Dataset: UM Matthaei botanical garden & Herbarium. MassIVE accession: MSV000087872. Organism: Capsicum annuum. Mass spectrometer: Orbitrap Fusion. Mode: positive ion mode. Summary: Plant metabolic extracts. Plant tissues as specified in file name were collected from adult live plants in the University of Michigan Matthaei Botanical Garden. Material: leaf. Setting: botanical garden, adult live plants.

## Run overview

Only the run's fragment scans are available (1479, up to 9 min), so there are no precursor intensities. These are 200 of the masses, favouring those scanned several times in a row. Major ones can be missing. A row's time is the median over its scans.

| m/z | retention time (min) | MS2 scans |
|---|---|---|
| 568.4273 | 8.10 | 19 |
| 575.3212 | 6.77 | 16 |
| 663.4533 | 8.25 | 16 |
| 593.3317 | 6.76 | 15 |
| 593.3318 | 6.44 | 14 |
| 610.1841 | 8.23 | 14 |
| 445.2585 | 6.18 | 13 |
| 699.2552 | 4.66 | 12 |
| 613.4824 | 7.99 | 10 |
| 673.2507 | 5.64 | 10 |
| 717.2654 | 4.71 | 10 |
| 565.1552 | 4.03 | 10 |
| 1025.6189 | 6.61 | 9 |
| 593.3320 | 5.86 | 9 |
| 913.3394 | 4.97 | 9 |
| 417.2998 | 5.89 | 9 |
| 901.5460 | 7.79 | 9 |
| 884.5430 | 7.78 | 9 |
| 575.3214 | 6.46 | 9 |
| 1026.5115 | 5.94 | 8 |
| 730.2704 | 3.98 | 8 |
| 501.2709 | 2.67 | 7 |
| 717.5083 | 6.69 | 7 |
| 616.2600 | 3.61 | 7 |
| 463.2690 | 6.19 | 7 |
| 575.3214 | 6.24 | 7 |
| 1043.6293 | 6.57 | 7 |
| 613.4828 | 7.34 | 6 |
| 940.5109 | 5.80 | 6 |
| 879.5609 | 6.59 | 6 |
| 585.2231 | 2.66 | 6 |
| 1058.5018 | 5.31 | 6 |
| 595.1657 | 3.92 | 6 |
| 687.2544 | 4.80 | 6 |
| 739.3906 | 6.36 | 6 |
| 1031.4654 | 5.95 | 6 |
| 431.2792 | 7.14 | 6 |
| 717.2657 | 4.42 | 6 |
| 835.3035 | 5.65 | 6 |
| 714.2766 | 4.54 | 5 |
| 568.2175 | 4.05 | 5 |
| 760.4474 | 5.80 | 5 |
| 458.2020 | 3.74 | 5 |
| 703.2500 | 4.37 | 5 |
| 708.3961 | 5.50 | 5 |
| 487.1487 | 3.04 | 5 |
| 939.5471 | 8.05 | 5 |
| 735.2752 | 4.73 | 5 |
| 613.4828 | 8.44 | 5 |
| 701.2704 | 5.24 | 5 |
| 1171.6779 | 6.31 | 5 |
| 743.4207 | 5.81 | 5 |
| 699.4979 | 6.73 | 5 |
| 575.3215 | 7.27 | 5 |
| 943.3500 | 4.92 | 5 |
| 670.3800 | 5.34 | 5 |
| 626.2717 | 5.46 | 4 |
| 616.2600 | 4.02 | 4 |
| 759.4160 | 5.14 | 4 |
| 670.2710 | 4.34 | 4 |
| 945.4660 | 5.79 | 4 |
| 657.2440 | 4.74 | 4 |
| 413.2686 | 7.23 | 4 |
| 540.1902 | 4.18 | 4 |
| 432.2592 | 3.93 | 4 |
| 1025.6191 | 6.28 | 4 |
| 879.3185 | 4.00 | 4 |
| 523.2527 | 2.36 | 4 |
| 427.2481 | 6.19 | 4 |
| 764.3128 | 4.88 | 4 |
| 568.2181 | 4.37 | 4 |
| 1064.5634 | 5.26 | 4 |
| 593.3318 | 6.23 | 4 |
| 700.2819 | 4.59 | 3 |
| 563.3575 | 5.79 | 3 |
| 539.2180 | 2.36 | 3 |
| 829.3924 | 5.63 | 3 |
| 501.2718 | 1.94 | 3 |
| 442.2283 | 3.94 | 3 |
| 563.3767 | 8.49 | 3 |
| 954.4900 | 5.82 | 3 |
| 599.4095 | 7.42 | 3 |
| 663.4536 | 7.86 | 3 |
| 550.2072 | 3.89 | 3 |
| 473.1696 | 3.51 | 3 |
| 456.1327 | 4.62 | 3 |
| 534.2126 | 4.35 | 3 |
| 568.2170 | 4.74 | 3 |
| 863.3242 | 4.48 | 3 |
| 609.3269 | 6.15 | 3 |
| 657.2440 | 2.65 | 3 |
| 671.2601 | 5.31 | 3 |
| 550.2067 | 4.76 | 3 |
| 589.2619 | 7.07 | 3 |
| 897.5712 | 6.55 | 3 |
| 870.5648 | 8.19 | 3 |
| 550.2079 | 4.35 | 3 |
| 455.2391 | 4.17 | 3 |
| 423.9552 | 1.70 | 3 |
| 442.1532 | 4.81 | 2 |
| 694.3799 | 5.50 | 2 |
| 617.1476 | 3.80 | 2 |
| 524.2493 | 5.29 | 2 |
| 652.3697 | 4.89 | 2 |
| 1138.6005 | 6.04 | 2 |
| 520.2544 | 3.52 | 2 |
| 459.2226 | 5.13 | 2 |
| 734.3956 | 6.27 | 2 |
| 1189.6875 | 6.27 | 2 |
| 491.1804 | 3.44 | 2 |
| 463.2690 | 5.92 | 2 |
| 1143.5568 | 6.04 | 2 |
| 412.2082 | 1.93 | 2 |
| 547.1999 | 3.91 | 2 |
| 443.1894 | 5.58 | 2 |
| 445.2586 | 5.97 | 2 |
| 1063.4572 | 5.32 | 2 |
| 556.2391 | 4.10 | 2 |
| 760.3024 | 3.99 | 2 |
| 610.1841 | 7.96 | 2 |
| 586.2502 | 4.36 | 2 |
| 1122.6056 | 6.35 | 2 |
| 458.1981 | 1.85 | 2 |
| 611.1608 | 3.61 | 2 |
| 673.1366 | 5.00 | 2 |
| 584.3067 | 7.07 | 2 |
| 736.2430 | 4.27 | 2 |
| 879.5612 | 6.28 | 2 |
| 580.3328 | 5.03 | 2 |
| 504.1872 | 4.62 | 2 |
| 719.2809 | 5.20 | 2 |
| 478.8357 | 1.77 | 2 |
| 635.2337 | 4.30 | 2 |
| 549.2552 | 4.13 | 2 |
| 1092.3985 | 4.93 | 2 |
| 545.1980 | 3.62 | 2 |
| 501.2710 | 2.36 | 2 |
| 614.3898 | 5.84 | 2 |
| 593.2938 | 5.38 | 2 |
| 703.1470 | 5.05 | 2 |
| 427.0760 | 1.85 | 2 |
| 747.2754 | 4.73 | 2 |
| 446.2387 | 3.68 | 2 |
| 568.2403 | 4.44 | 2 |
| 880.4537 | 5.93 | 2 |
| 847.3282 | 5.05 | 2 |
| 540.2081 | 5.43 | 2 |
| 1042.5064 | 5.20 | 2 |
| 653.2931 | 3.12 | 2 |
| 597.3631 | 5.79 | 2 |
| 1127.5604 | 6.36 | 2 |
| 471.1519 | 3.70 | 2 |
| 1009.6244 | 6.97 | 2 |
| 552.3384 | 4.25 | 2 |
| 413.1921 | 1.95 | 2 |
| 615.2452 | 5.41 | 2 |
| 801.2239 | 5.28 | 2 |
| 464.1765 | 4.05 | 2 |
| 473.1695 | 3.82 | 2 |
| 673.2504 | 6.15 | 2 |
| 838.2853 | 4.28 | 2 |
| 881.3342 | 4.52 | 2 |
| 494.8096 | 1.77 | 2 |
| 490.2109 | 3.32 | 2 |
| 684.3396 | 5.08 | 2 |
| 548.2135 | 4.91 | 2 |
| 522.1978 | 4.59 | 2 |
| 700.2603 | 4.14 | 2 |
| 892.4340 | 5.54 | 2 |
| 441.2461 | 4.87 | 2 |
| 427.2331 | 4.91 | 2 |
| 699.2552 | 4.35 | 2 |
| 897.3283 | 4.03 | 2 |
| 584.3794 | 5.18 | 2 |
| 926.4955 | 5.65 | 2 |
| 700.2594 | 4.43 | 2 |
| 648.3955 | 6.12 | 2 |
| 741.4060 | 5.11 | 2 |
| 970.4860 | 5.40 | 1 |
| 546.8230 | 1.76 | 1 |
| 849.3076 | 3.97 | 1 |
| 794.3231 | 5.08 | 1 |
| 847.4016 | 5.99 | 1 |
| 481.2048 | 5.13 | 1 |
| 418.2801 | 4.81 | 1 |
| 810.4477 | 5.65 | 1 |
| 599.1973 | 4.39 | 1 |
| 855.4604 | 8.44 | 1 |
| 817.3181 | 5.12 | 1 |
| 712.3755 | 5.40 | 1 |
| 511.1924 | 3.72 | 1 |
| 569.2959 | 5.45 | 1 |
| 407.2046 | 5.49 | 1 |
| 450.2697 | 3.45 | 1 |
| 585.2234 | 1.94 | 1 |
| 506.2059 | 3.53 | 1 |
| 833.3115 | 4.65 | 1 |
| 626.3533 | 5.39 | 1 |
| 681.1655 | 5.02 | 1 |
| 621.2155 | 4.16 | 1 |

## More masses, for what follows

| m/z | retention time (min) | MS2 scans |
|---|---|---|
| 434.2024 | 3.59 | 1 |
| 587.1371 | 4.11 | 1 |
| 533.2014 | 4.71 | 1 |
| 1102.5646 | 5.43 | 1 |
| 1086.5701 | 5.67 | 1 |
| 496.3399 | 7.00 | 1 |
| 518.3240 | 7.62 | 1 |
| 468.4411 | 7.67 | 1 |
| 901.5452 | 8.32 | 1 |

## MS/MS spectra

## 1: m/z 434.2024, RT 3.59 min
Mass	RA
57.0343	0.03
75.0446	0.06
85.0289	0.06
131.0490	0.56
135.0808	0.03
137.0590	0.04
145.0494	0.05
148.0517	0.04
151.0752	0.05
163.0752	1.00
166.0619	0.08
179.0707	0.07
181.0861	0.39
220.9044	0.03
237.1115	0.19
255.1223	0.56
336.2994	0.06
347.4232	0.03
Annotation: [M+NH4]+ of C19H28O10; a weak lead is COc1cc(C=CCO)ccc1OC(CO)COC1OC(CO)C(O)C(O)C1O or something close to it.
Peak formulas, by exact mass:
  255.1223 C13H19O5+
  237.1115 C13H17O4+
  181.0861 C10H13O3+
  179.0707 C10H11O3+
  163.0752 C10H11O2+
  151.0752 C9H11O2+
  145.0494 C6H9O4+
  131.0490 C9H7O+
  85.0289 C4H5O2+
  75.0446 C3H7O2+
Chance of each structure for C19H28O10 [M+NH4]+:
  28% COc1cc(C=CCO)ccc1OC(CO)COC1OC(CO)C(O)C(O)C1O
  13% COc1cc(C=CCOC(CO)COC2OC(CO)C(O)C(O)C2O)ccc1O
  59% something else

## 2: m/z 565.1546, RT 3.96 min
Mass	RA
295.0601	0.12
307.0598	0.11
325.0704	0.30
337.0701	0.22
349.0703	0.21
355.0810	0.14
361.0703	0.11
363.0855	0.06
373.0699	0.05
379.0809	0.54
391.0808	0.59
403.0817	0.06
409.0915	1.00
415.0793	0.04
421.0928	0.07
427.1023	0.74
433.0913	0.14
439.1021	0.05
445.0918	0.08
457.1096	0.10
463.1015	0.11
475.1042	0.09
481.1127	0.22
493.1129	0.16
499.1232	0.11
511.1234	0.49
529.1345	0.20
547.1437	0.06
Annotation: Isoschaftoside, C26H28O14, [M+H]+, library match (level 2). SMILES O=c1cc(-c2ccc(O)cc2)oc2c(C3OC(CO)C(O)C(O)C3O)c(O)c(C3OCC(O)C(O)C3O)c(O)c12 The spectrum does not separate it from Schaftoside (O=c1cc(-c2ccc(O)cc2)oc2c(C3OCC(O)C(O)C3O)c(O)c(C3OC(CO)C(O)C(O)C3O)c(O)c12). Class: Phenylpropanoids and polyketides > Flavonoids.
Peak formulas, by exact mass:
  529.1345 C26H25O12+ (2 H2O lost)
  511.1234 C26H23O11+ (3 H2O lost)
  499.1232 C25H23O11+
  493.1129 C26H21O10+
  481.1127 C25H21O10+
  463.1015 C25H19O9+
  445.0918 C25H17O8+
  439.1021 C23H19O9+
  433.0913 C24H17O8+
  427.1023 C22H19O9+
  421.0928 C23H17O8+
  403.0817 C23H15O7+
  355.0810 C19H15O7+
  337.0701 C19H13O6+
  325.0704 C18H13O6+
  307.0598 C18H11O5+
  295.0601 C17H11O5+

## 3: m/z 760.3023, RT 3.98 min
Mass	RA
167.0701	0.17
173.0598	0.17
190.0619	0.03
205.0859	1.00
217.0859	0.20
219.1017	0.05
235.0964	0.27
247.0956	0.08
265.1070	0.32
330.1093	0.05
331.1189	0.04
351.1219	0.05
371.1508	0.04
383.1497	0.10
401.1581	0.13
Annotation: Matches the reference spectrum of Eleutheroside E. Formula C34H46O18, ion [M+NH4]+, structure COc1cc(C2OCC3C(c4cc(OC)c(OC5OC(CO)C(O)C(O)C5O)c(OC)c4)OCC23)cc(OC)c1OC1OC(CO)C(O)C(O)C1O. Regioisomers cannot be ruled out by MS2. (Lignans, neolignans and related compounds / Lignan glycosides).
Peak formulas, by exact mass:
  383.1497 C22H23O6+
  351.1219 C21H19O5+
  265.1070 C14H17O5+
  235.0964 C13H15O4+
  219.1017 C13H15O3+
  217.0859 C13H13O3+
  205.0859 C12H13O3+
  173.0598 C11H9O2+
  167.0701 C9H11O3+

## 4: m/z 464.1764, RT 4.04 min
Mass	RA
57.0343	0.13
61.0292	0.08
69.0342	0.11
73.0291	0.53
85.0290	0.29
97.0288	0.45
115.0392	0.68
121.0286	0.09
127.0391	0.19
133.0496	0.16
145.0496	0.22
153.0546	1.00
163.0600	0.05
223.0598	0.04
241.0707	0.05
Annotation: Neutral formula C19H26O12 ([M+NH4]+); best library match Gaultherin, SMILES COC(=O)c1ccccc1OC1OC(COC2OCC(O)C(O)C2O)C(O)C(O)C1O. Stereochemistry is not determined. Compound class: Organic oxygen compounds > Organooxygen compounds.
Peak formulas, by exact mass:
  241.0707 C11H13O6+
  223.0598 C11H11O5+
  163.0600 C6H11O5+
  153.0546 C8H9O3+
  145.0496 C6H9O4+
  133.0496 C5H9O4+
  127.0391 C6H7O3+
  121.0286 C7H5O2+
  115.0392 C5H7O3+
  97.0288 C5H5O2+
  85.0290 C4H5O2+
  73.0291 C3H5O2+
  69.0342 C4H5O+
  61.0292 C2H5O2+
  57.0343 C3H5O+

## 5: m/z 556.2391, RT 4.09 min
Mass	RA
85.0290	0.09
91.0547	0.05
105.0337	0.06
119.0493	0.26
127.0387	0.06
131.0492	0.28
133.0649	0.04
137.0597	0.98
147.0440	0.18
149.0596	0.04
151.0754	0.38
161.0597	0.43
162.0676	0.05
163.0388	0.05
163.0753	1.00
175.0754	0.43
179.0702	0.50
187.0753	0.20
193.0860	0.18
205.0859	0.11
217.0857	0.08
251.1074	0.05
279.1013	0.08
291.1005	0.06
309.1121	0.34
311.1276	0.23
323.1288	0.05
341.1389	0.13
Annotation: [M+NH4]+ of C26H34O12; a weak lead is COc1cc(C(OC2OC(CO)C(O)C(O)C2O)C(CO)Oc2ccc(C=CCO)cc2OC)ccc1O or something close to it.
Peak formulas, by exact mass:
  279.1013 C18H15O3+
  251.1074 C17H15O2+
  217.0857 C13H13O3+
  205.0859 C12H13O3+
  193.0860 C11H13O3+
  187.0753 C12H11O2+
  179.0702 C10H11O3+
  175.0754 C11H11O2+
  163.0753 C10H11O2+
  163.0388 C9H7O3+
  161.0597 C10H9O2+
  151.0754 C9H11O2+
  149.0596 C9H9O2+
  147.0440 C9H7O2+
  137.0597 C8H9O2+
  131.0492 C9H7O+
  127.0387 C6H7O3+
  119.0493 C8H7O+
  105.0337 C7H5O+
  91.0547 C7H7+
  85.0290 C4H5O2+

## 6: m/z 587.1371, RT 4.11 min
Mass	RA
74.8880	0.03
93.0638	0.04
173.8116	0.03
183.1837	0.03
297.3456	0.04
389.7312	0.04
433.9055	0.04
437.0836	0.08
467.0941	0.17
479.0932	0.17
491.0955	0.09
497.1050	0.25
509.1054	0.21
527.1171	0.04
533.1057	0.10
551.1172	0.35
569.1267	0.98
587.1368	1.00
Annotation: Elutes with scan 2, and together they fit one molecule, C26H28O14, as [M+H]+ there and [M+Na]+ here. Going by this scan only: Tentatively Schaftoside, O=c1cc(-c2ccc(O)cc2)oc2c(C3OCC(O)C(O)C3O)c(O)c(C3OC(CO)C(O)C(O)C3O)c(O)c12 (C26H28O14, [M+Na]+). Class: Flavonoids.
Peak formulas, by exact mass:
  587.1368 C26H28NaO14+ (precursor)
  569.1267 C26H26NaO13+ (H2O lost)
  527.1171 C24H24NaO12+ (C2H4O2 lost)
  509.1054 C24H22NaO11+ (C2H6O3 lost)
  497.1050 C23H22NaO11+ (C3H6O3 lost)
  467.0941 C22H20NaO10+
  437.0836 C21H18NaO9+
Chance of each structure for C26H28O14 [M+Na]+:
  61% Schaftoside, O=c1cc(-c2ccc(O)cc2)oc2c(C3OCC(O)C(O)C3O)c(O)c(C3OC(CO)C(O)C(O)C3O)c(O)c12
  11% Isoschaftoside, O=c1cc(-c2ccc(O)cc2)oc2c(C3OC(CO)C(O)C(O)C3O)c(O)c(C3OCC(O)C(O)C3O)c(O)c12
  3% COc1ccc(-c2cc(=O)c3c(O)c(C4OCC(O)C(O)C4O)c(O)c(C4OCC(O)C(O)C4O)c3o2)cc1O
  25% something else

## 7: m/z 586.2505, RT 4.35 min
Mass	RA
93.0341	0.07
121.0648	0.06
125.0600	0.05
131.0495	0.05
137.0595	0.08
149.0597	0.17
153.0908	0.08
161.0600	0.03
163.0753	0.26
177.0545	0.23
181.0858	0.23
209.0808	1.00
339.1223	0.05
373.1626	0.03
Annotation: [M+NH4]+ of C27H36O13; a weak lead is Citrusin B, COc1cc(C(O)C(CO)Oc2c(OC)cc(C=CCO)cc2OC)ccc1OC1OC(CO)C(O)C(O)C1O or something close to it.
Peak formulas, by exact mass:
  209.0808 C11H13O4+
  181.0858 C10H13O3+
  177.0545 C10H9O3+
  163.0753 C10H11O2+
  153.0908 C9H13O2+
  149.0597 C9H9O2+
  137.0595 C8H9O2+
  131.0495 C9H7O+
  125.0600 C7H9O2+
  121.0648 C8H9O+
  93.0341 C6H5O+
Chance of each structure for C27H36O13 [M+NH4]+:
  30% Citrusin B, COc1cc(C(O)C(CO)Oc2c(OC)cc(C=CCO)cc2OC)ccc1OC1OC(CO)C(O)C(O)C1O
  11% Guaiacylglycerol beta-sinapyl ether 7-O-glucoside, COc1cc(C(OC2OC(CO)C(O)C(O)C2O)C(CO)Oc2c(OC)cc(C=CCO)cc2OC)ccc1O
  3% COc1cc(C(O)C(CO)Oc2c(OC)cc(C=CCOC3OC(CO)C(O)C(O)C3O)cc2OC)ccc1O
  56% something else

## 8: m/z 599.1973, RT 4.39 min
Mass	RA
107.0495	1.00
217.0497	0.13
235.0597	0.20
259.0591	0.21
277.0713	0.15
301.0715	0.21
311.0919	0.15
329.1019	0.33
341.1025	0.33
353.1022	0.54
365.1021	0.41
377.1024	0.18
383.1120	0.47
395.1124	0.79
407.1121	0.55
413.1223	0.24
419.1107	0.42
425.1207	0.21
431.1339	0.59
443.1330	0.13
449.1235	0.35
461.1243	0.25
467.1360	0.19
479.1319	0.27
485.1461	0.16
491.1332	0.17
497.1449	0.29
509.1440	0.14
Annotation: Tentatively Phloretin + C-Hex, C-Hex, O=C(CCc1ccc(O)cc1)c1c(O)c(C2OC(CO)C(O)C(O)C2O)c(O)c(C2OC(CO)C(O)C(O)C2O)c1O (C27H34O15, [M+H]+).

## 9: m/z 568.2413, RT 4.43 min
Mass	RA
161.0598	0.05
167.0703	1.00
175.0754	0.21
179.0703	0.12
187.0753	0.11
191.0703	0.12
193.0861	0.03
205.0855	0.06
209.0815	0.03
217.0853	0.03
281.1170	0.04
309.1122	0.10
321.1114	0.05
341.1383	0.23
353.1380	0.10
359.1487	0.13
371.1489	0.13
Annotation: [M+NH4]+ of C27H34O12; a weak lead is Scorzonoside, COc1cc(C2Oc3c(OC)cc(C=CCO)cc3C2CO)cc(OC)c1OC1OC(CO)C(O)C(O)C1O or something close to it. Class: 2-arylbenzofuran flavonoids.
Peak formulas, by exact mass:
  371.1489 C21H23O6+
  359.1487 C20H23O6+
  341.1383 C20H21O5+
  309.1122 C19H17O4+
  281.1170 C18H17O3+
  205.0855 C12H13O3+
  191.0703 C11H11O3+
  187.0753 C12H11O2+
  179.0703 C10H11O3+
  175.0754 C11H11O2+
  167.0703 C9H11O3+
  161.0598 C10H9O2+
Chance of each structure for C27H34O12 [M+NH4]+:
  13% Scorzonoside, COc1cc(C2Oc3c(OC)cc(C=CCO)cc3C2CO)cc(OC)c1OC1OC(CO)C(O)C(O)C1O
  4% COc1cc(C2Oc3c(OC)cc(C=CCO)cc3C2COC2OC(CO)C(O)C(O)C2O)cc(OC)c1O
  83% something else

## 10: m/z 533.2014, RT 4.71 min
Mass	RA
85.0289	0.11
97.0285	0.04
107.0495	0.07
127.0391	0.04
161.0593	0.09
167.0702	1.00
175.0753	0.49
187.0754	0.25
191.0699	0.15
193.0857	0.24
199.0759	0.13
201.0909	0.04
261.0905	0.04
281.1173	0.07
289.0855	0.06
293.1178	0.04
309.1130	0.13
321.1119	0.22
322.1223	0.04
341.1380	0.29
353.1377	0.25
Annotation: [M+H-H2O]+ of C27H34O12; a weak lead is COc1cc(C2Oc3c(OC)cc(C=CCO)cc3C2COC2OC(CO)C(O)C(O)C2O)cc(OC)c1O or something close to it. Class: 2-arylbenzofuran flavonoids.
Peak formulas, by exact mass:
  353.1377 C21H21O5+
  341.1380 C20H21O5+
  321.1119 C20H17O4+
  309.1130 C19H17O4+
  289.0855 C19H13O3+
  281.1173 C18H17O3+
  261.0905 C18H13O2+
  199.0759 C13H11O2+
  193.0857 C11H13O3+
  191.0699 C11H11O3+
  187.0754 C12H11O2+
  175.0753 C11H11O2+
  167.0702 C9H11O3+
  161.0593 C10H9O2+
  127.0391 C6H7O3+
  107.0495 C7H7O+
  85.0289 C4H5O2+

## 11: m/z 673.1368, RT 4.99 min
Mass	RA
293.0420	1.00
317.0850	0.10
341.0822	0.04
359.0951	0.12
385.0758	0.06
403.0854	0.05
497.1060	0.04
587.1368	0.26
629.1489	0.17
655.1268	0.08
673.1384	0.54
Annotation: [M+Na]+ of C29H30O17; a weak lead is Malonylapiin, O=C(O)CC(=O)OCC1OC(Oc2cc(O)c3c(=O)cc(-c4ccc(O)cc4)oc3c2)C(OC2OCC(O)(CO)C2O)C(O)C1O or something close to it. Class: Flavonoids.
Peak formulas, by exact mass:
  673.1384 C29H30NaO17+ (precursor)
  655.1268 C29H28NaO16+ (H2O lost)
  629.1489 C28H30NaO15+ (CO2 lost)
  587.1368 C26H28NaO14+ (C3H2O3 lost)
  403.0854 C14H20NaO12+
  385.0758 C16H17O11+
  359.0951 C13H20NaO10+
  317.0850 C11H18NaO9+
  293.0420 C15H10NaO5+
Chance of each structure for C29H30O17 [M+Na]+:
  11% Malonylapiin, O=C(O)CC(=O)OCC1OC(Oc2cc(O)c3c(=O)cc(-c4ccc(O)cc4)oc3c2)C(OC2OCC(O)(CO)C2O)C(O)C1O
  89% something else

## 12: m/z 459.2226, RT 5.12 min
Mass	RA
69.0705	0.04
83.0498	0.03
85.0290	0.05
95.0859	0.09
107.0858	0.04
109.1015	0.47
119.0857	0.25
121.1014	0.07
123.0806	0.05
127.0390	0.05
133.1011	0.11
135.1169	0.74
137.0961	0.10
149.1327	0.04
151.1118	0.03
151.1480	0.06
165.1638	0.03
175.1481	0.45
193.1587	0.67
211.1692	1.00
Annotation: [M+H]+ of C22H34O10; a weak lead is CC1=CC(=O)CC(C)(C)C1CCC(C)OC1OC(COC(=O)CC(=O)O)C(O)C(O)C1O or something close to it. Class: Fatty Acyls.
Peak formulas, by exact mass:
  211.1692 C13H23O2+
  193.1587 C13H21O+
  175.1481 C13H19+
  151.1480 C11H19+
  137.0961 C9H13O+
  135.1169 C10H15+
  133.1011 C10H13+
  127.0390 C6H7O3+
  123.0806 C8H11O+
  121.1014 C9H13+
  119.0857 C9H11+
  109.1015 C8H13+
  107.0858 C8H11+
  95.0859 C7H11+
  85.0290 C4H5O2+

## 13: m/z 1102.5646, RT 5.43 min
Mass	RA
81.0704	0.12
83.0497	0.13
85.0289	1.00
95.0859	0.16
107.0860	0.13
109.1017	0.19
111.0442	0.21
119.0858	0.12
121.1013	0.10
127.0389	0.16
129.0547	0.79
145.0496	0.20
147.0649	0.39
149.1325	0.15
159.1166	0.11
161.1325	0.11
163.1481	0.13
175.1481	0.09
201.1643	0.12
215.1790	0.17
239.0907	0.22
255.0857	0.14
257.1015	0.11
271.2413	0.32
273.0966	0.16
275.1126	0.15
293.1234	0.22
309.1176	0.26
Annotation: Putatively Capsianoside ii (C50H84O25, [M+NH4]+): C=CC(C)(CCC=C(C)CCC=C(C)CCC=C(C)COC1OC(C)C(O)C(OC2OC(COC3OC(C)C(O)C(O)C3O)C(O)C(O)C2O)C1O)OC1OC(CO)C(O)C(O)C1OC1OC(CO)C(O)C(O)C1O Isomers are not excluded.
Peak formulas, by exact mass:
  309.1176 C12H21O9+
  293.1234 C12H21O8+
  275.1126 C12H19O7+
  273.0966 C12H17O7+
  271.2413 C20H31+
  257.1015 C12H17O6+
  255.0857 C12H15O6+
  239.0907 C12H15O5+
  215.1790 C16H23+
  201.1643 C15H21+
  175.1481 C13H19+
  163.1481 C12H19+
  161.1325 C12H17+
  159.1166 C12H15+
  149.1325 C11H17+
  147.0649 C6H11O4+
  145.0496 C6H9O4+
  129.0547 C6H9O3+
  127.0389 C6H7O3+
  121.1013 C9H13+
  119.0858 C9H11+
  111.0442 C6H7O2+
  109.1017 C8H13+
  107.0860 C8H11+
  95.0859 C7H11+
  85.0289 C4H5O2+
  83.0497 C5H7O+
  81.0704 C6H9+

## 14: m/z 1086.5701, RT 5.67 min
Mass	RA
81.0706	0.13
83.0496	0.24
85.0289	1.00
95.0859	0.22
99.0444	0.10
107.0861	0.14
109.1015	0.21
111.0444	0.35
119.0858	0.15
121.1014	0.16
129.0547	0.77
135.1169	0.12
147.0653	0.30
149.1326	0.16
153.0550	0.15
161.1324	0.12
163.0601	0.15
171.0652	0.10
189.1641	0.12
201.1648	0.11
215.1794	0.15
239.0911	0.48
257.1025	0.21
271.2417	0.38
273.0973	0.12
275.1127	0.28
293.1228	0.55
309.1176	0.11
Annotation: [M+NH4]+ of C50H84O24; a weak lead is C=CC(C)(CCC=C(C)CCC=C(C)CCC=C(C)COC1OC(COC2OC(C)C(O)C(O)C2O)C(OC2OC(C)C(O)C(O)C2O)C(O)C1O)OC1OC(CO)C(OC2OC(C)C(O)C(O)C2O)C(O)C1O or something close to it.
Peak formulas, by exact mass:
  309.1176 C12H21O9+
  293.1228 C12H21O8+
  275.1127 C12H19O7+
  273.0973 C12H17O7+
  271.2417 C20H31+
  257.1025 C12H17O6+
  239.0911 C12H15O5+
  215.1794 C16H23+
  201.1648 C15H21+
  189.1641 C14H21+
  171.0652 C8H11O4+
  163.0601 C6H11O5+
  161.1324 C12H17+
  153.0550 C8H9O3+
  149.1326 C11H17+
  147.0653 C6H11O4+
  135.1169 C10H15+
  129.0547 C6H9O3+
  121.1014 C9H13+
  119.0858 C9H11+
  111.0444 C6H7O2+
  109.1015 C8H13+
  107.0861 C8H11+
  99.0444 C5H7O2+
  95.0859 C7H11+
  85.0289 C4H5O2+
  83.0496 C5H7O+
  81.0706 C6H9+
Chance of each structure for C50H84O24 [M+NH4]+:
  29% C=CC(C)(CCC=C(C)CCC=C(C)CCC=C(C)COC1OC(COC2OC(C)C(O)C(O)C2O)C(OC2OC(C)C(O)C(O)C2O)C(O)C1O)OC1OC(CO)C(OC2OC(C)C(O)C(O)C2O)C(O)C1O
  71% something else

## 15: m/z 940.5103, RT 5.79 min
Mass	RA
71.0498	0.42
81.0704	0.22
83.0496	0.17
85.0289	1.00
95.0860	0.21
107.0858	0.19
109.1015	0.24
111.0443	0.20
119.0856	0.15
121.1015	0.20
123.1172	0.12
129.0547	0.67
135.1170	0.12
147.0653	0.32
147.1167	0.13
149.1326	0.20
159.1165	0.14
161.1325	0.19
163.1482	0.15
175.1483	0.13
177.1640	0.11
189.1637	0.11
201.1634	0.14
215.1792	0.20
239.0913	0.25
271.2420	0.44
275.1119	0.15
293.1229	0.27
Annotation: [M+NH4]+ of C44H74O20: Hexsose-deoxyHexose + Hexsose-deoxyHexose + C20H32, C=CC(C)(CCC=C(C)CCC=C(C)CCC=C(C)COC1OC(COC2OC(C)C(O)C(O)C2O)C(O)C(O)C1O)OC1OC(CO)C(OC2OC(C)C(O)C(O)C2O)C(O)C1O, or an isomer much like it. Class: Prenol lipids.
Peak formulas, by exact mass:
  293.1229 C12H21O8+
  275.1119 C12H19O7+
  271.2420 C20H31+
  239.0913 C12H15O5+
  215.1792 C16H23+
  201.1634 C15H21+
  189.1637 C14H21+
  177.1640 C13H21+
  175.1483 C13H19+
  163.1482 C12H19+
  161.1325 C12H17+
  159.1165 C12H15+
  149.1326 C11H17+
  147.1167 C11H15+
  147.0653 C6H11O4+
  135.1170 C10H15+
  129.0547 C6H9O3+
  123.1172 C9H15+
  121.1015 C9H13+
  119.0856 C9H11+
  111.0443 C6H7O2+
  109.1015 C8H13+
  107.0858 C8H11+
  95.0860 C7H11+
  85.0289 C4H5O2+
  83.0496 C5H7O+
  81.0704 C6H9+
  71.0498 C4H7O+

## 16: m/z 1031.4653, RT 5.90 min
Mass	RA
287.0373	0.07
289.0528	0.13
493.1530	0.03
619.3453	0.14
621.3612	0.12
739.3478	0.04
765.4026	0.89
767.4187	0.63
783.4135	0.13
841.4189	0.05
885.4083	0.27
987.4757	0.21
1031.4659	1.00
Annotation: Likely Nicotianoside IV, C=CC(C)(CCC=C(C)CCC=C(C)CCC=C(C)COC1OC(CO)C(OC2OC(C)C(O)C(O)C2O)C(O)C1O)OC1OC(COC(=O)CC(=O)O)C(OC2OC(C)C(O)C(O)C2O)C(O)C1O or a close isomer (C47H76O23, [M+Na]+).
Peak formulas, by exact mass:
  1031.4659 C47H76NaO23+ (precursor)
  987.4757 C46H76NaO21+ (CO2 lost)
  885.4083 C41H66NaO19+
  841.4189 C40H66NaO17+
  783.4135 C38H64NaO15+
  767.4187 C38H64NaO14+
  765.4026 C38H62NaO14+
  621.3612 C32H54NaO10+
  619.3453 C32H52NaO10+
  289.0528 C9H14NaO9+
  287.0373 C9H12NaO9+

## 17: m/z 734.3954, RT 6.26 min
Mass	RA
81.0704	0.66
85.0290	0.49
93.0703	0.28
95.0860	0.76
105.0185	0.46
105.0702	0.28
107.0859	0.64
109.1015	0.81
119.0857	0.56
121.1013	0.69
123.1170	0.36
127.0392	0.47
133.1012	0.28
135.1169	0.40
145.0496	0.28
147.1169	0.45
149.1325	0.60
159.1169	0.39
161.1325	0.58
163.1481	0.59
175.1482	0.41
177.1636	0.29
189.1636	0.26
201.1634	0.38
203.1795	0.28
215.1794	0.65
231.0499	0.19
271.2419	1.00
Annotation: [M+NH4]+ of C35H56O15; a weak lead is Lyciumoside IX, C=CC(C)(CCC=C(C)CCC=C(C)CCC=C(C)COC1OC(CO)C(O)C(O)C1O)OC1OC(COC(=O)CC(=O)O)C(O)C(O)C1O or something close to it.
Peak formulas, by exact mass:
  271.2419 C20H31+
  231.0499 C9H11O7+
  215.1794 C16H23+
  203.1795 C15H23+
  201.1634 C15H21+
  189.1636 C14H21+
  177.1636 C13H21+
  175.1482 C13H19+
  163.1481 C12H19+
  161.1325 C12H17+
  159.1169 C12H15+
  149.1325 C11H17+
  147.1169 C11H15+
  145.0496 C6H9O4+
  135.1169 C10H15+
  133.1012 C10H13+
  127.0392 C6H7O3+
  123.1170 C9H15+
  121.1013 C9H13+
  119.0857 C9H11+
  109.1015 C8H13+
  107.0859 C8H11+
  105.0702 C8H9+
  105.0185 C3H5O4+
  95.0860 C7H11+
  93.0703 C7H9+
  85.0290 C4H5O2+
  81.0704 C6H9+
Chance of each structure for C35H56O15 [M+NH4]+:
  11% Lyciumoside IX, C=CC(C)(CCC=C(C)CCC=C(C)CCC=C(C)COC1OC(CO)C(O)C(O)C1O)OC1OC(COC(=O)CC(=O)O)C(O)C(O)C1O
  89% something else

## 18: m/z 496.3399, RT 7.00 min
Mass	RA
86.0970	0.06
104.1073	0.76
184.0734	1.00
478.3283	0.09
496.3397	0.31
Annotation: Level 3: LPC 16:0 | C24H50NO7P | [M+H]+.
Peak formulas, by exact mass:
  496.3397 C24H51NO7P+ (precursor)
  478.3283 C24H49NO6P+ (H2O lost)
  184.0734 C5H15NO4P+
  104.1073 C5H14NO+
  86.0970 C5H12N+

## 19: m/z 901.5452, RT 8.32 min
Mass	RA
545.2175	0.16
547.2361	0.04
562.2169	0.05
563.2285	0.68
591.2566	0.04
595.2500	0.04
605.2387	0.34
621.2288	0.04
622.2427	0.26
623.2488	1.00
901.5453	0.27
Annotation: [M+H]+ of C55H72N4O7; a weak lead is C=CC1=C(C)C2=NC1=CC1=NC(=C(CC)C1=CO)C=c1[nH]c3c(c1C)C(=O)C(O)(C(=O)OC)C=3C1=NC(=C2)C(C)C1CCC(=O)OCC=C(C)CCCC(C)CCCC(C)CCCC(C)C or something close to it.
Peak formulas, by exact mass:
  901.5453 C55H73N4O7+ (precursor)
  623.2488 C35H35N4O7+
  622.2427 C35H34N4O7+•
  605.2387 C35H33N4O6+
  563.2285 C33H31N4O5+
  545.2175 C33H29N4O4+

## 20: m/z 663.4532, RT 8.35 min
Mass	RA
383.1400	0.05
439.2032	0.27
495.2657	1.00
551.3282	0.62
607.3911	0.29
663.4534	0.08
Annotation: Tris(2,4-di-tert-butylphenyl)phosphate, C42H63O4P, [M+H]+, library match (level 2). SMILES CC(C)(C)c1ccc(OP(=O)(Oc2ccc(C(C)(C)C)cc2C(C)(C)C)Oc2ccc(C(C)(C)C)cc2C(C)(C)C)c(C(C)(C)C)c1. Class: Organic phosphoric acids and derivatives.
Peak formulas, by exact mass:
  663.4534 C42H64O4P+ (precursor)
  607.3911 C38H56O4P+ (C4H8 lost)
  551.3282 C34H48O4P+
  495.2657 C30H40O4P+
  439.2032 C26H32O4P+
  383.1400 C22H24O4P+

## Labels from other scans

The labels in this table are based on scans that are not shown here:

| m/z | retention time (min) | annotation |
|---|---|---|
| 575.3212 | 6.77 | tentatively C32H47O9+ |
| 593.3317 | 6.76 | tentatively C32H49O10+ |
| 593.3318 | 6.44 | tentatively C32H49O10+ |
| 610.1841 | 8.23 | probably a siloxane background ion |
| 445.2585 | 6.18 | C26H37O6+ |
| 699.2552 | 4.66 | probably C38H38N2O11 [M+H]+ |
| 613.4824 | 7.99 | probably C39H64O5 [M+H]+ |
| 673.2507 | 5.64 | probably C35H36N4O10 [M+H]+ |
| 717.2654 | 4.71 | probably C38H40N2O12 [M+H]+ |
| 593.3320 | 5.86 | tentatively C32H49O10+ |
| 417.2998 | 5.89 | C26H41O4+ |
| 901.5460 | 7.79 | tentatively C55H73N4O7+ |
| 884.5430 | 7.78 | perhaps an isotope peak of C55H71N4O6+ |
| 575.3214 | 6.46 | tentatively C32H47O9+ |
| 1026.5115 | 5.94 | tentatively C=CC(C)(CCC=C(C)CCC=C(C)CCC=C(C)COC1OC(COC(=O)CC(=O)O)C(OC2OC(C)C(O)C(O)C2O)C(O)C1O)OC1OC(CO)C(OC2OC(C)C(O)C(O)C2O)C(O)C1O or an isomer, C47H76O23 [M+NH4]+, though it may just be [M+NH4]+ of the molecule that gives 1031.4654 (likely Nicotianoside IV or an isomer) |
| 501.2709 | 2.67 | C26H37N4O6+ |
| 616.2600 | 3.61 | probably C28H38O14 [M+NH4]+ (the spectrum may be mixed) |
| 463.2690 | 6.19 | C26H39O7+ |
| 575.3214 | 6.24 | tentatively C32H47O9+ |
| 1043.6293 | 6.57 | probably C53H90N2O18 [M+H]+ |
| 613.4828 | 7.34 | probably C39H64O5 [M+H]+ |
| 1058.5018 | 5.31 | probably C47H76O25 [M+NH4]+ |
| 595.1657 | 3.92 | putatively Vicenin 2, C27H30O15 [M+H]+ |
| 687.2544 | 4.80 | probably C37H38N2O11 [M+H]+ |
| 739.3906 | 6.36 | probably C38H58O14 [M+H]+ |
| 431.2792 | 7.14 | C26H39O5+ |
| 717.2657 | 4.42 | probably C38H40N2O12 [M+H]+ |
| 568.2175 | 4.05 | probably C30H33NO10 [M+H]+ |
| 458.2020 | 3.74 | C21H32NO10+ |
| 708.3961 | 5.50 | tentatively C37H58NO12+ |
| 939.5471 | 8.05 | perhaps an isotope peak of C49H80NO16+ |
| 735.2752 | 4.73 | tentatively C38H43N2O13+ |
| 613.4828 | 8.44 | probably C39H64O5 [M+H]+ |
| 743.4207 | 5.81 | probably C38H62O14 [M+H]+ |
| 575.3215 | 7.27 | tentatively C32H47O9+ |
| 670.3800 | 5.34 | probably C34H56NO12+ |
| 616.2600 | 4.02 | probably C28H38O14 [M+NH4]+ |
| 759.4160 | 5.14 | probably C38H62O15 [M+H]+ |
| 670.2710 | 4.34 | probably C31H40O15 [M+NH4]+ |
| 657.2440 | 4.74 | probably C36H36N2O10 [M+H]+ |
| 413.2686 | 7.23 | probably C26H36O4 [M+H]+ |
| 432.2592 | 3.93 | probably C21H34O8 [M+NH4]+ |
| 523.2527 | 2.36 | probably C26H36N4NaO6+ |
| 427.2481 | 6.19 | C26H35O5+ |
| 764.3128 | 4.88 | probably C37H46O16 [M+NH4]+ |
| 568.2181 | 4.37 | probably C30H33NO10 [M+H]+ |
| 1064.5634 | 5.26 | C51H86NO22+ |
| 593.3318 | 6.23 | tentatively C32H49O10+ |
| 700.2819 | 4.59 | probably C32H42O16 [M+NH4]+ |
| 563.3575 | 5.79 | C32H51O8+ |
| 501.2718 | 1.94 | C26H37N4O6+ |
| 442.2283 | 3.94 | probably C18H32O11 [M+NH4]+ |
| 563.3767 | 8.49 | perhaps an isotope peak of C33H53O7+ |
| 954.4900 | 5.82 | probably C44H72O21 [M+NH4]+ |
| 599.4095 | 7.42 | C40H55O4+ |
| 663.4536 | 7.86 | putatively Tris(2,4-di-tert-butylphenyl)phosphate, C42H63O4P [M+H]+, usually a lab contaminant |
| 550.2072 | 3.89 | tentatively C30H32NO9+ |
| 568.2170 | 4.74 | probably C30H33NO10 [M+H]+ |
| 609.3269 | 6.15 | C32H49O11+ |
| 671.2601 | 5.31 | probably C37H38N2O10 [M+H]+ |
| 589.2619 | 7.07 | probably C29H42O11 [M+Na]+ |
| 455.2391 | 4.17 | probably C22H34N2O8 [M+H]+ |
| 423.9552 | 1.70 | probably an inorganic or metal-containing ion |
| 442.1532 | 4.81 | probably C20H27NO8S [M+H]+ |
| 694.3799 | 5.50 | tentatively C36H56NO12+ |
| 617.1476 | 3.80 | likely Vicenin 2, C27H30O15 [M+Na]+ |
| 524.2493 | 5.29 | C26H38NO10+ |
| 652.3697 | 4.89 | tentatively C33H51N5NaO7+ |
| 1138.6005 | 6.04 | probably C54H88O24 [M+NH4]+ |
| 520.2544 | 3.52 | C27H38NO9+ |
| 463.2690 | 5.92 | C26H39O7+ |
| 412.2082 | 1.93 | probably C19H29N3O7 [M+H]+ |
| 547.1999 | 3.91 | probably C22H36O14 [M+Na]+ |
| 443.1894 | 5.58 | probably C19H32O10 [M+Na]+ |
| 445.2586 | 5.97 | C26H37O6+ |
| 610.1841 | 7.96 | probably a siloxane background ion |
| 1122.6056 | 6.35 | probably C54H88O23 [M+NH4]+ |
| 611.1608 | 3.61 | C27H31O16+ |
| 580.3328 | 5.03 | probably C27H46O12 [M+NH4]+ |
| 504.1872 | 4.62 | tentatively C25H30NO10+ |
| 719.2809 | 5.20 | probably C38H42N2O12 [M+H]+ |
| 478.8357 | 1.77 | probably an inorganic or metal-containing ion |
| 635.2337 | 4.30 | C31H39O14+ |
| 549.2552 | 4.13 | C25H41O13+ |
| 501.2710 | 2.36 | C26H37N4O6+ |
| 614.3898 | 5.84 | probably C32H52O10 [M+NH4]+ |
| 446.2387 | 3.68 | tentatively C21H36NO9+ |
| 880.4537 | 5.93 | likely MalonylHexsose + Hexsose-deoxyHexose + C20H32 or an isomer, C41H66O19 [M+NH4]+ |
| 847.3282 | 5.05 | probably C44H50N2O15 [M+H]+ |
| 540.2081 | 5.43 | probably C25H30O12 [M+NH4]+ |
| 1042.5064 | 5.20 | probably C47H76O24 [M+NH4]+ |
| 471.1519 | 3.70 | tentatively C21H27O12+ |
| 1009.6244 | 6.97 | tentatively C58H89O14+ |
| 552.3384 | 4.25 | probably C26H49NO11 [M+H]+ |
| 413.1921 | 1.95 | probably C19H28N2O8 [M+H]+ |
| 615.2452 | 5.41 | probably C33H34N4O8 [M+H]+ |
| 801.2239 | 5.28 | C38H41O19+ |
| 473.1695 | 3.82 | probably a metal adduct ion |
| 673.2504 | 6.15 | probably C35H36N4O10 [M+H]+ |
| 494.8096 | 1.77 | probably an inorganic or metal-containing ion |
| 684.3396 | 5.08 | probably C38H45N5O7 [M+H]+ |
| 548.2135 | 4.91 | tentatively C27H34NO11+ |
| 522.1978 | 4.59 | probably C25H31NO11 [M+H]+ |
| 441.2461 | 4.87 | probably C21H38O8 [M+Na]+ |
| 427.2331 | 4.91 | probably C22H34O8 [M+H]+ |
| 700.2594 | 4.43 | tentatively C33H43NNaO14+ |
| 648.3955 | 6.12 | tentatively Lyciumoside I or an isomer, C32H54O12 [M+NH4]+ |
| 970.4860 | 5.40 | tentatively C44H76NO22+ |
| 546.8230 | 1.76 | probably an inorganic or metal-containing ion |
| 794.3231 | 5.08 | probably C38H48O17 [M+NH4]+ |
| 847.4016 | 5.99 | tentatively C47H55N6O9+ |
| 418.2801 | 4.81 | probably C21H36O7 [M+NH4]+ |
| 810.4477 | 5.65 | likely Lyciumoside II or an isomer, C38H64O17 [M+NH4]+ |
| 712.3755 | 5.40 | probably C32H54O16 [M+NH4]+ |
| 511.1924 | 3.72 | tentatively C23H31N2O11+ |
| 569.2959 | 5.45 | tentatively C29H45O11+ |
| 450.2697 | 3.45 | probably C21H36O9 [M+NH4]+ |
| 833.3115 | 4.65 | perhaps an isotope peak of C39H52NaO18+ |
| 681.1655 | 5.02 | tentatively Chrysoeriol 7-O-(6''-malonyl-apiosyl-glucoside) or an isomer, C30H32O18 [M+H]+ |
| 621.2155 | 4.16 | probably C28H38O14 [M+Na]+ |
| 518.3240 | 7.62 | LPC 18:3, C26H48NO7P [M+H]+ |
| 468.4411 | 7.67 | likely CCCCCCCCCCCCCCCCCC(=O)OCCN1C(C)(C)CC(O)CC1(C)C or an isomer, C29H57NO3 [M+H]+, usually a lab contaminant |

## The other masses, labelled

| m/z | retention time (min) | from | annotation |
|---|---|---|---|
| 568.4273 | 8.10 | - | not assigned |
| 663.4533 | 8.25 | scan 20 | putatively Tris(2,4-di-tert-butylphenyl)phosphate, C42H63O4P [M+H]+, usually a lab contaminant |
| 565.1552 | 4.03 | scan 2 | putatively Isoschaftoside or an isomer, C26H28O14 [M+H]+ |
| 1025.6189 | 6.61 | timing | probably [M+H-H2O]+ of the molecule that gives 1043.6293 (C53H90N2O18) |
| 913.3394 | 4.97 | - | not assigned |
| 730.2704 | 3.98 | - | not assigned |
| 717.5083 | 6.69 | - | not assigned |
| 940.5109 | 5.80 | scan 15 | Hexsose-deoxyHexose + Hexsose-deoxyHexose + C20H32 or an isomer, C44H74O20 [M+NH4]+ |
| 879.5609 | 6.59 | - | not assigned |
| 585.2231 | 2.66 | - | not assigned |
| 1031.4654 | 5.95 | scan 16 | likely Nicotianoside IV or an isomer, C47H76O23 [M+Na]+ |
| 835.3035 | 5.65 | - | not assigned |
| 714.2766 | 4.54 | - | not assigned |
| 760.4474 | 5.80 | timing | probably [M+NH4]+ of the molecule that gives 743.4207 (C38H62O14) |
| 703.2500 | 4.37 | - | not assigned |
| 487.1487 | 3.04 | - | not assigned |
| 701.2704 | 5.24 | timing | probably [M+H-H2O]+ of the molecule that gives 719.2809 (C38H42N2O12) |
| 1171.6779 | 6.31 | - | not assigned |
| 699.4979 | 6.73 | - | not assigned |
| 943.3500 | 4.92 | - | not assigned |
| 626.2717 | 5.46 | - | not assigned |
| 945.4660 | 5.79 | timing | probably [M+Na]+ of the molecule that gives 940.5109 (C44H74O20) |
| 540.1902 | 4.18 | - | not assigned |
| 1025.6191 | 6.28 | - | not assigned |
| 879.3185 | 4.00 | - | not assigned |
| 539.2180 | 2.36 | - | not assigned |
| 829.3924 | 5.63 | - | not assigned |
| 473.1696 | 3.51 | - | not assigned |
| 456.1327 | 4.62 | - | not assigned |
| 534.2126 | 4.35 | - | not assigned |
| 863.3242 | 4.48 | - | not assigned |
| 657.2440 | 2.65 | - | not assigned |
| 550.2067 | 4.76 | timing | probably [M+H-H2O]+ of the molecule that gives 568.2170 (C30H33NO10) |
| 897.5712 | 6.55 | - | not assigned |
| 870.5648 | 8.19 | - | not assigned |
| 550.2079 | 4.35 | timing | probably [M+H-H2O]+ of the molecule that gives 568.2181 (C30H33NO10) |
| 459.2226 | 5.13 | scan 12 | tentatively CC1=CC(=O)CC(C)(C)C1CCC(C)OC1OC(COC(=O)CC(=O)O)C(O)C(O)C1O or an isomer, C22H34O10 [M+H]+ |
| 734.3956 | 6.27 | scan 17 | tentatively Lyciumoside IX or an isomer, C35H56O15 [M+NH4]+ |
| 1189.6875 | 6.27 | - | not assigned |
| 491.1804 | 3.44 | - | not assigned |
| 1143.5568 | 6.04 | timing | probably [M+Na]+ of the molecule that gives 1138.6005 (C54H88O24) |
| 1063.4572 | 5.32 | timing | probably [M+Na]+ of the molecule that gives 1058.5018 (C47H76O25) |
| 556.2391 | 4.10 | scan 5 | tentatively COc1cc(C(OC2OC(CO)C(O)C(O)C2O)C(CO)Oc2ccc(C=CCO)cc2OC)ccc1O or an isomer, C26H34O12 [M+NH4]+ |
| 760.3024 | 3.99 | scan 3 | putatively Eleutheroside E or an isomer, C34H46O18 [M+NH4]+ |
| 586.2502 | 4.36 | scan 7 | tentatively Citrusin B or an isomer, C27H36O13 [M+NH4]+ |
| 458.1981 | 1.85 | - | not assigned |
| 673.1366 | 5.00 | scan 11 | tentatively Malonylapiin or an isomer, C29H30O17 [M+Na]+ |
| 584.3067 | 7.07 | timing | probably [M+NH4]+ of the molecule that gives 589.2619 (C29H42O11) |
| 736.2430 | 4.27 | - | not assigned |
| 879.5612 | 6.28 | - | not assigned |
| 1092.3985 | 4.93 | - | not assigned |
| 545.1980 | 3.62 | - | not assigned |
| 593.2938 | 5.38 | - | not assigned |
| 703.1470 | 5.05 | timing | probably [M+Na]+ of the molecule that gives 681.1655 (C30H32O18) |
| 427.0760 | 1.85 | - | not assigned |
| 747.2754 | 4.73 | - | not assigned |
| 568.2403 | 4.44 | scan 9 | tentatively Scorzonoside or an isomer, C27H34O12 [M+NH4]+ |
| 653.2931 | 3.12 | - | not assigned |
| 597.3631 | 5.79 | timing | probably [M+H]+ of the molecule that gives 614.3898 (C32H52O10) |
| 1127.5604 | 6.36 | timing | probably [M+Na]+ of the molecule that gives 1122.6056 (C54H88O23) |
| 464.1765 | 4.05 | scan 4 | putatively Gaultherin or an isomer, C19H26O12 [M+NH4]+ |
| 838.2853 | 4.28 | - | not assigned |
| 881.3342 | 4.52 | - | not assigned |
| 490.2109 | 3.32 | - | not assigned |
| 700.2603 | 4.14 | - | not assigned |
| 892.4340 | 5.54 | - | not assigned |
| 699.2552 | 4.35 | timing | probably [M+H-H2O]+ of the molecule that gives 717.2657 (C38H40N2O12) |
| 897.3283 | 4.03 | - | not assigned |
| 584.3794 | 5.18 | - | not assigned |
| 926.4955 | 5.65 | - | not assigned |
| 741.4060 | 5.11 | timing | probably [M+H-H2O]+ of the molecule that gives 759.4160 (C38H62O15) |
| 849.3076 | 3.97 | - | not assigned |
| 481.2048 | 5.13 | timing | probably [M+Na]+ of the molecule that gives 459.2226 (C22H34O10) |
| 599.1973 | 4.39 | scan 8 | tentatively Phloretin + C-Hex, C-Hex, C27H34O15 [M+H]+ |
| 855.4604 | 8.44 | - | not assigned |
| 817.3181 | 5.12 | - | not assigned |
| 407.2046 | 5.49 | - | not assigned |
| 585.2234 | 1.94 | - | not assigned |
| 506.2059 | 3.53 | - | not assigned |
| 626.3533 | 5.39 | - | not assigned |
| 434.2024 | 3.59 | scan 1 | tentatively COc1cc(C=CCO)ccc1OC(CO)COC1OC(CO)C(O)C(O)C1O or an isomer, C19H28O10 [M+NH4]+ |
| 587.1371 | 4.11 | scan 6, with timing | tentatively Schaftoside, C26H28O14 [M+Na]+, though it may just be [M+Na]+ of the molecule that gives 565.1552 (putatively Isoschaftoside or an isomer) |
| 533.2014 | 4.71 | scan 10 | tentatively COc1cc(C2Oc3c(OC)cc(C=CCO)cc3C2COC2OC(CO)C(O)C(O)C2O)cc(OC)c1O or an isomer, C27H34O12 [M+H-H2O]+ |
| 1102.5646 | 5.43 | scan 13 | putatively Capsianoside ii or an isomer, C50H84O25 [M+NH4]+ |
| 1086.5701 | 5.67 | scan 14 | tentatively C=CC(C)(CCC=C(C)CCC=C(C)CCC=C(C)COC1OC(COC2OC(C)C(O)C(O)C2O)C(OC2OC(C)C(O)C(O)C2O)C(O)C1O)OC1OC(CO)C(OC2OC(C)C(O)C(O)C2O)C(O)C1O or an isomer, C50H84O24 [M+NH4]+ |
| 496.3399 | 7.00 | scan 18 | LPC 16:0, C24H50NO7P [M+H]+ |
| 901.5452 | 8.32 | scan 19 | tentatively C=CC1=C(C)C2=NC1=CC1=NC(=C(CC)C1=CO)C=c1[nH]c3c(c1C)C(=O)C(O)(C(=O)OC)C=3C1=NC(=C2)C(C)C1CCC(=O)OCC=C(C)CCCC(C)CCCC(C)CCCC(C)C or an isomer, C55H72N4O7 [M+H]+ |

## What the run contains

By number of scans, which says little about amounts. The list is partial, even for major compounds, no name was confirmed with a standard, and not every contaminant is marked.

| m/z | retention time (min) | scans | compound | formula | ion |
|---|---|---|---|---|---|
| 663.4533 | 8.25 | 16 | putatively Tris(2,4-di-tert-butylphenyl)phosphate, usually a lab contaminant | C42H63O4P | [M+H]+ |
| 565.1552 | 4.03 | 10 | putatively Isoschaftoside or an isomer | C26H28O14 | [M+H]+ |
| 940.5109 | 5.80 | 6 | Hexsose-deoxyHexose + Hexsose-deoxyHexose + C20H32 or an isomer | C44H74O20 | [M+NH4]+ |
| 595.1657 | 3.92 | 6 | putatively Vicenin 2 | C27H30O15 | [M+H]+ |
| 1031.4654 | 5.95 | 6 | likely Nicotianoside IV or an isomer | C47H76O23 | [M+Na]+ |
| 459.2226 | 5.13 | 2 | tentatively CC1=CC(=O)CC(C)(C)C1CCC(C)OC1OC(COC(=O)CC(=O)O)C(O)C(O)C1O or an isomer | C22H34O10 | [M+H]+ |
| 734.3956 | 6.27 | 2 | tentatively Lyciumoside IX or an isomer | C35H56O15 | [M+NH4]+ |
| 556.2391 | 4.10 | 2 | tentatively COc1cc(C(OC2OC(CO)C(O)C(O)C2O)C(CO)Oc2ccc(C=CCO)cc2OC)ccc1O or an isomer | C26H34O12 | [M+NH4]+ |
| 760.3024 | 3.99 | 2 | putatively Eleutheroside E or an isomer | C34H46O18 | [M+NH4]+ |
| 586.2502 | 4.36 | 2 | tentatively Citrusin B or an isomer | C27H36O13 | [M+NH4]+ |
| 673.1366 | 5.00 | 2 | tentatively Malonylapiin or an isomer | C29H30O17 | [M+Na]+ |
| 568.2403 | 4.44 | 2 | tentatively Scorzonoside or an isomer | C27H34O12 | [M+NH4]+ |
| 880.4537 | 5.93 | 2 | likely MalonylHexsose + Hexsose-deoxyHexose + C20H32 or an isomer | C41H66O19 | [M+NH4]+ |
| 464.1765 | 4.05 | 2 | putatively Gaultherin or an isomer | C19H26O12 | [M+NH4]+ |
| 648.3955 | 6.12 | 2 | tentatively Lyciumoside I or an isomer | C32H54O12 | [M+NH4]+ |
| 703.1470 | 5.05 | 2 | tentatively Chrysoeriol 7-O-(6''-malonyl-apiosyl-glucoside) or an isomer | C30H32O18 | probably [M+Na]+ |
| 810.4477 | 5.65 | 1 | likely Lyciumoside II or an isomer | C38H64O17 | [M+NH4]+ |
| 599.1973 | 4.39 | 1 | tentatively Phloretin + C-Hex, C-Hex | C27H34O15 | [M+H]+ |
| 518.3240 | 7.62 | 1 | LPC 18:3 | C26H48NO7P | [M+H]+ |
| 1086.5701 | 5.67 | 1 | tentatively C=CC(C)(CCC=C(C)CCC=C(C)CCC=C(C)COC1OC(COC2OC(C)C(O)C(O)C2O)C(OC2OC(C)C(O)C(O)C2O)C(O)C1O)OC1OC(CO)C(OC2OC(C)C(O)C(O)C2O)C(O)C1O or an isomer | C50H84O24 | [M+NH4]+ |
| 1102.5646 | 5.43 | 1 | putatively Capsianoside ii or an isomer | C50H84O25 | [M+NH4]+ |
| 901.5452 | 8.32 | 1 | tentatively C=CC1=C(C)C2=NC1=CC1=NC(=C(CC)C1=CO)C=c1[nH]c3c(c1C)C(=O)C(O)(C(=O)OC)C=3C1=NC(=C2)C(C)C1CCC(=O)OCC=C(C)CCCC(C)CCCC(C)CCCC(C)C or an isomer | C55H72N4O7 | [M+H]+ |
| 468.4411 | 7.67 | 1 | likely CCCCCCCCCCCCCCCCCC(=O)OCCN1C(C)(C)CC(O)CC1(C)C or an isomer, usually a lab contaminant | C29H57NO3 | [M+H]+ |
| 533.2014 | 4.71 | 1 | tentatively COc1cc(C2Oc3c(OC)cc(C=CCO)cc3C2COC2OC(CO)C(O)C(O)C2O)cc(OC)c1O or an isomer | C27H34O12 | [M+H-H2O]+ |
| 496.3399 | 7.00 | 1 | LPC 16:0 | C24H50NO7P | [M+H]+ |
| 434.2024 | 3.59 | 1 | tentatively COc1cc(C=CCO)ccc1OC(CO)COC1OC(CO)C(O)C(O)C1O or an isomer | C19H28O10 | [M+NH4]+ |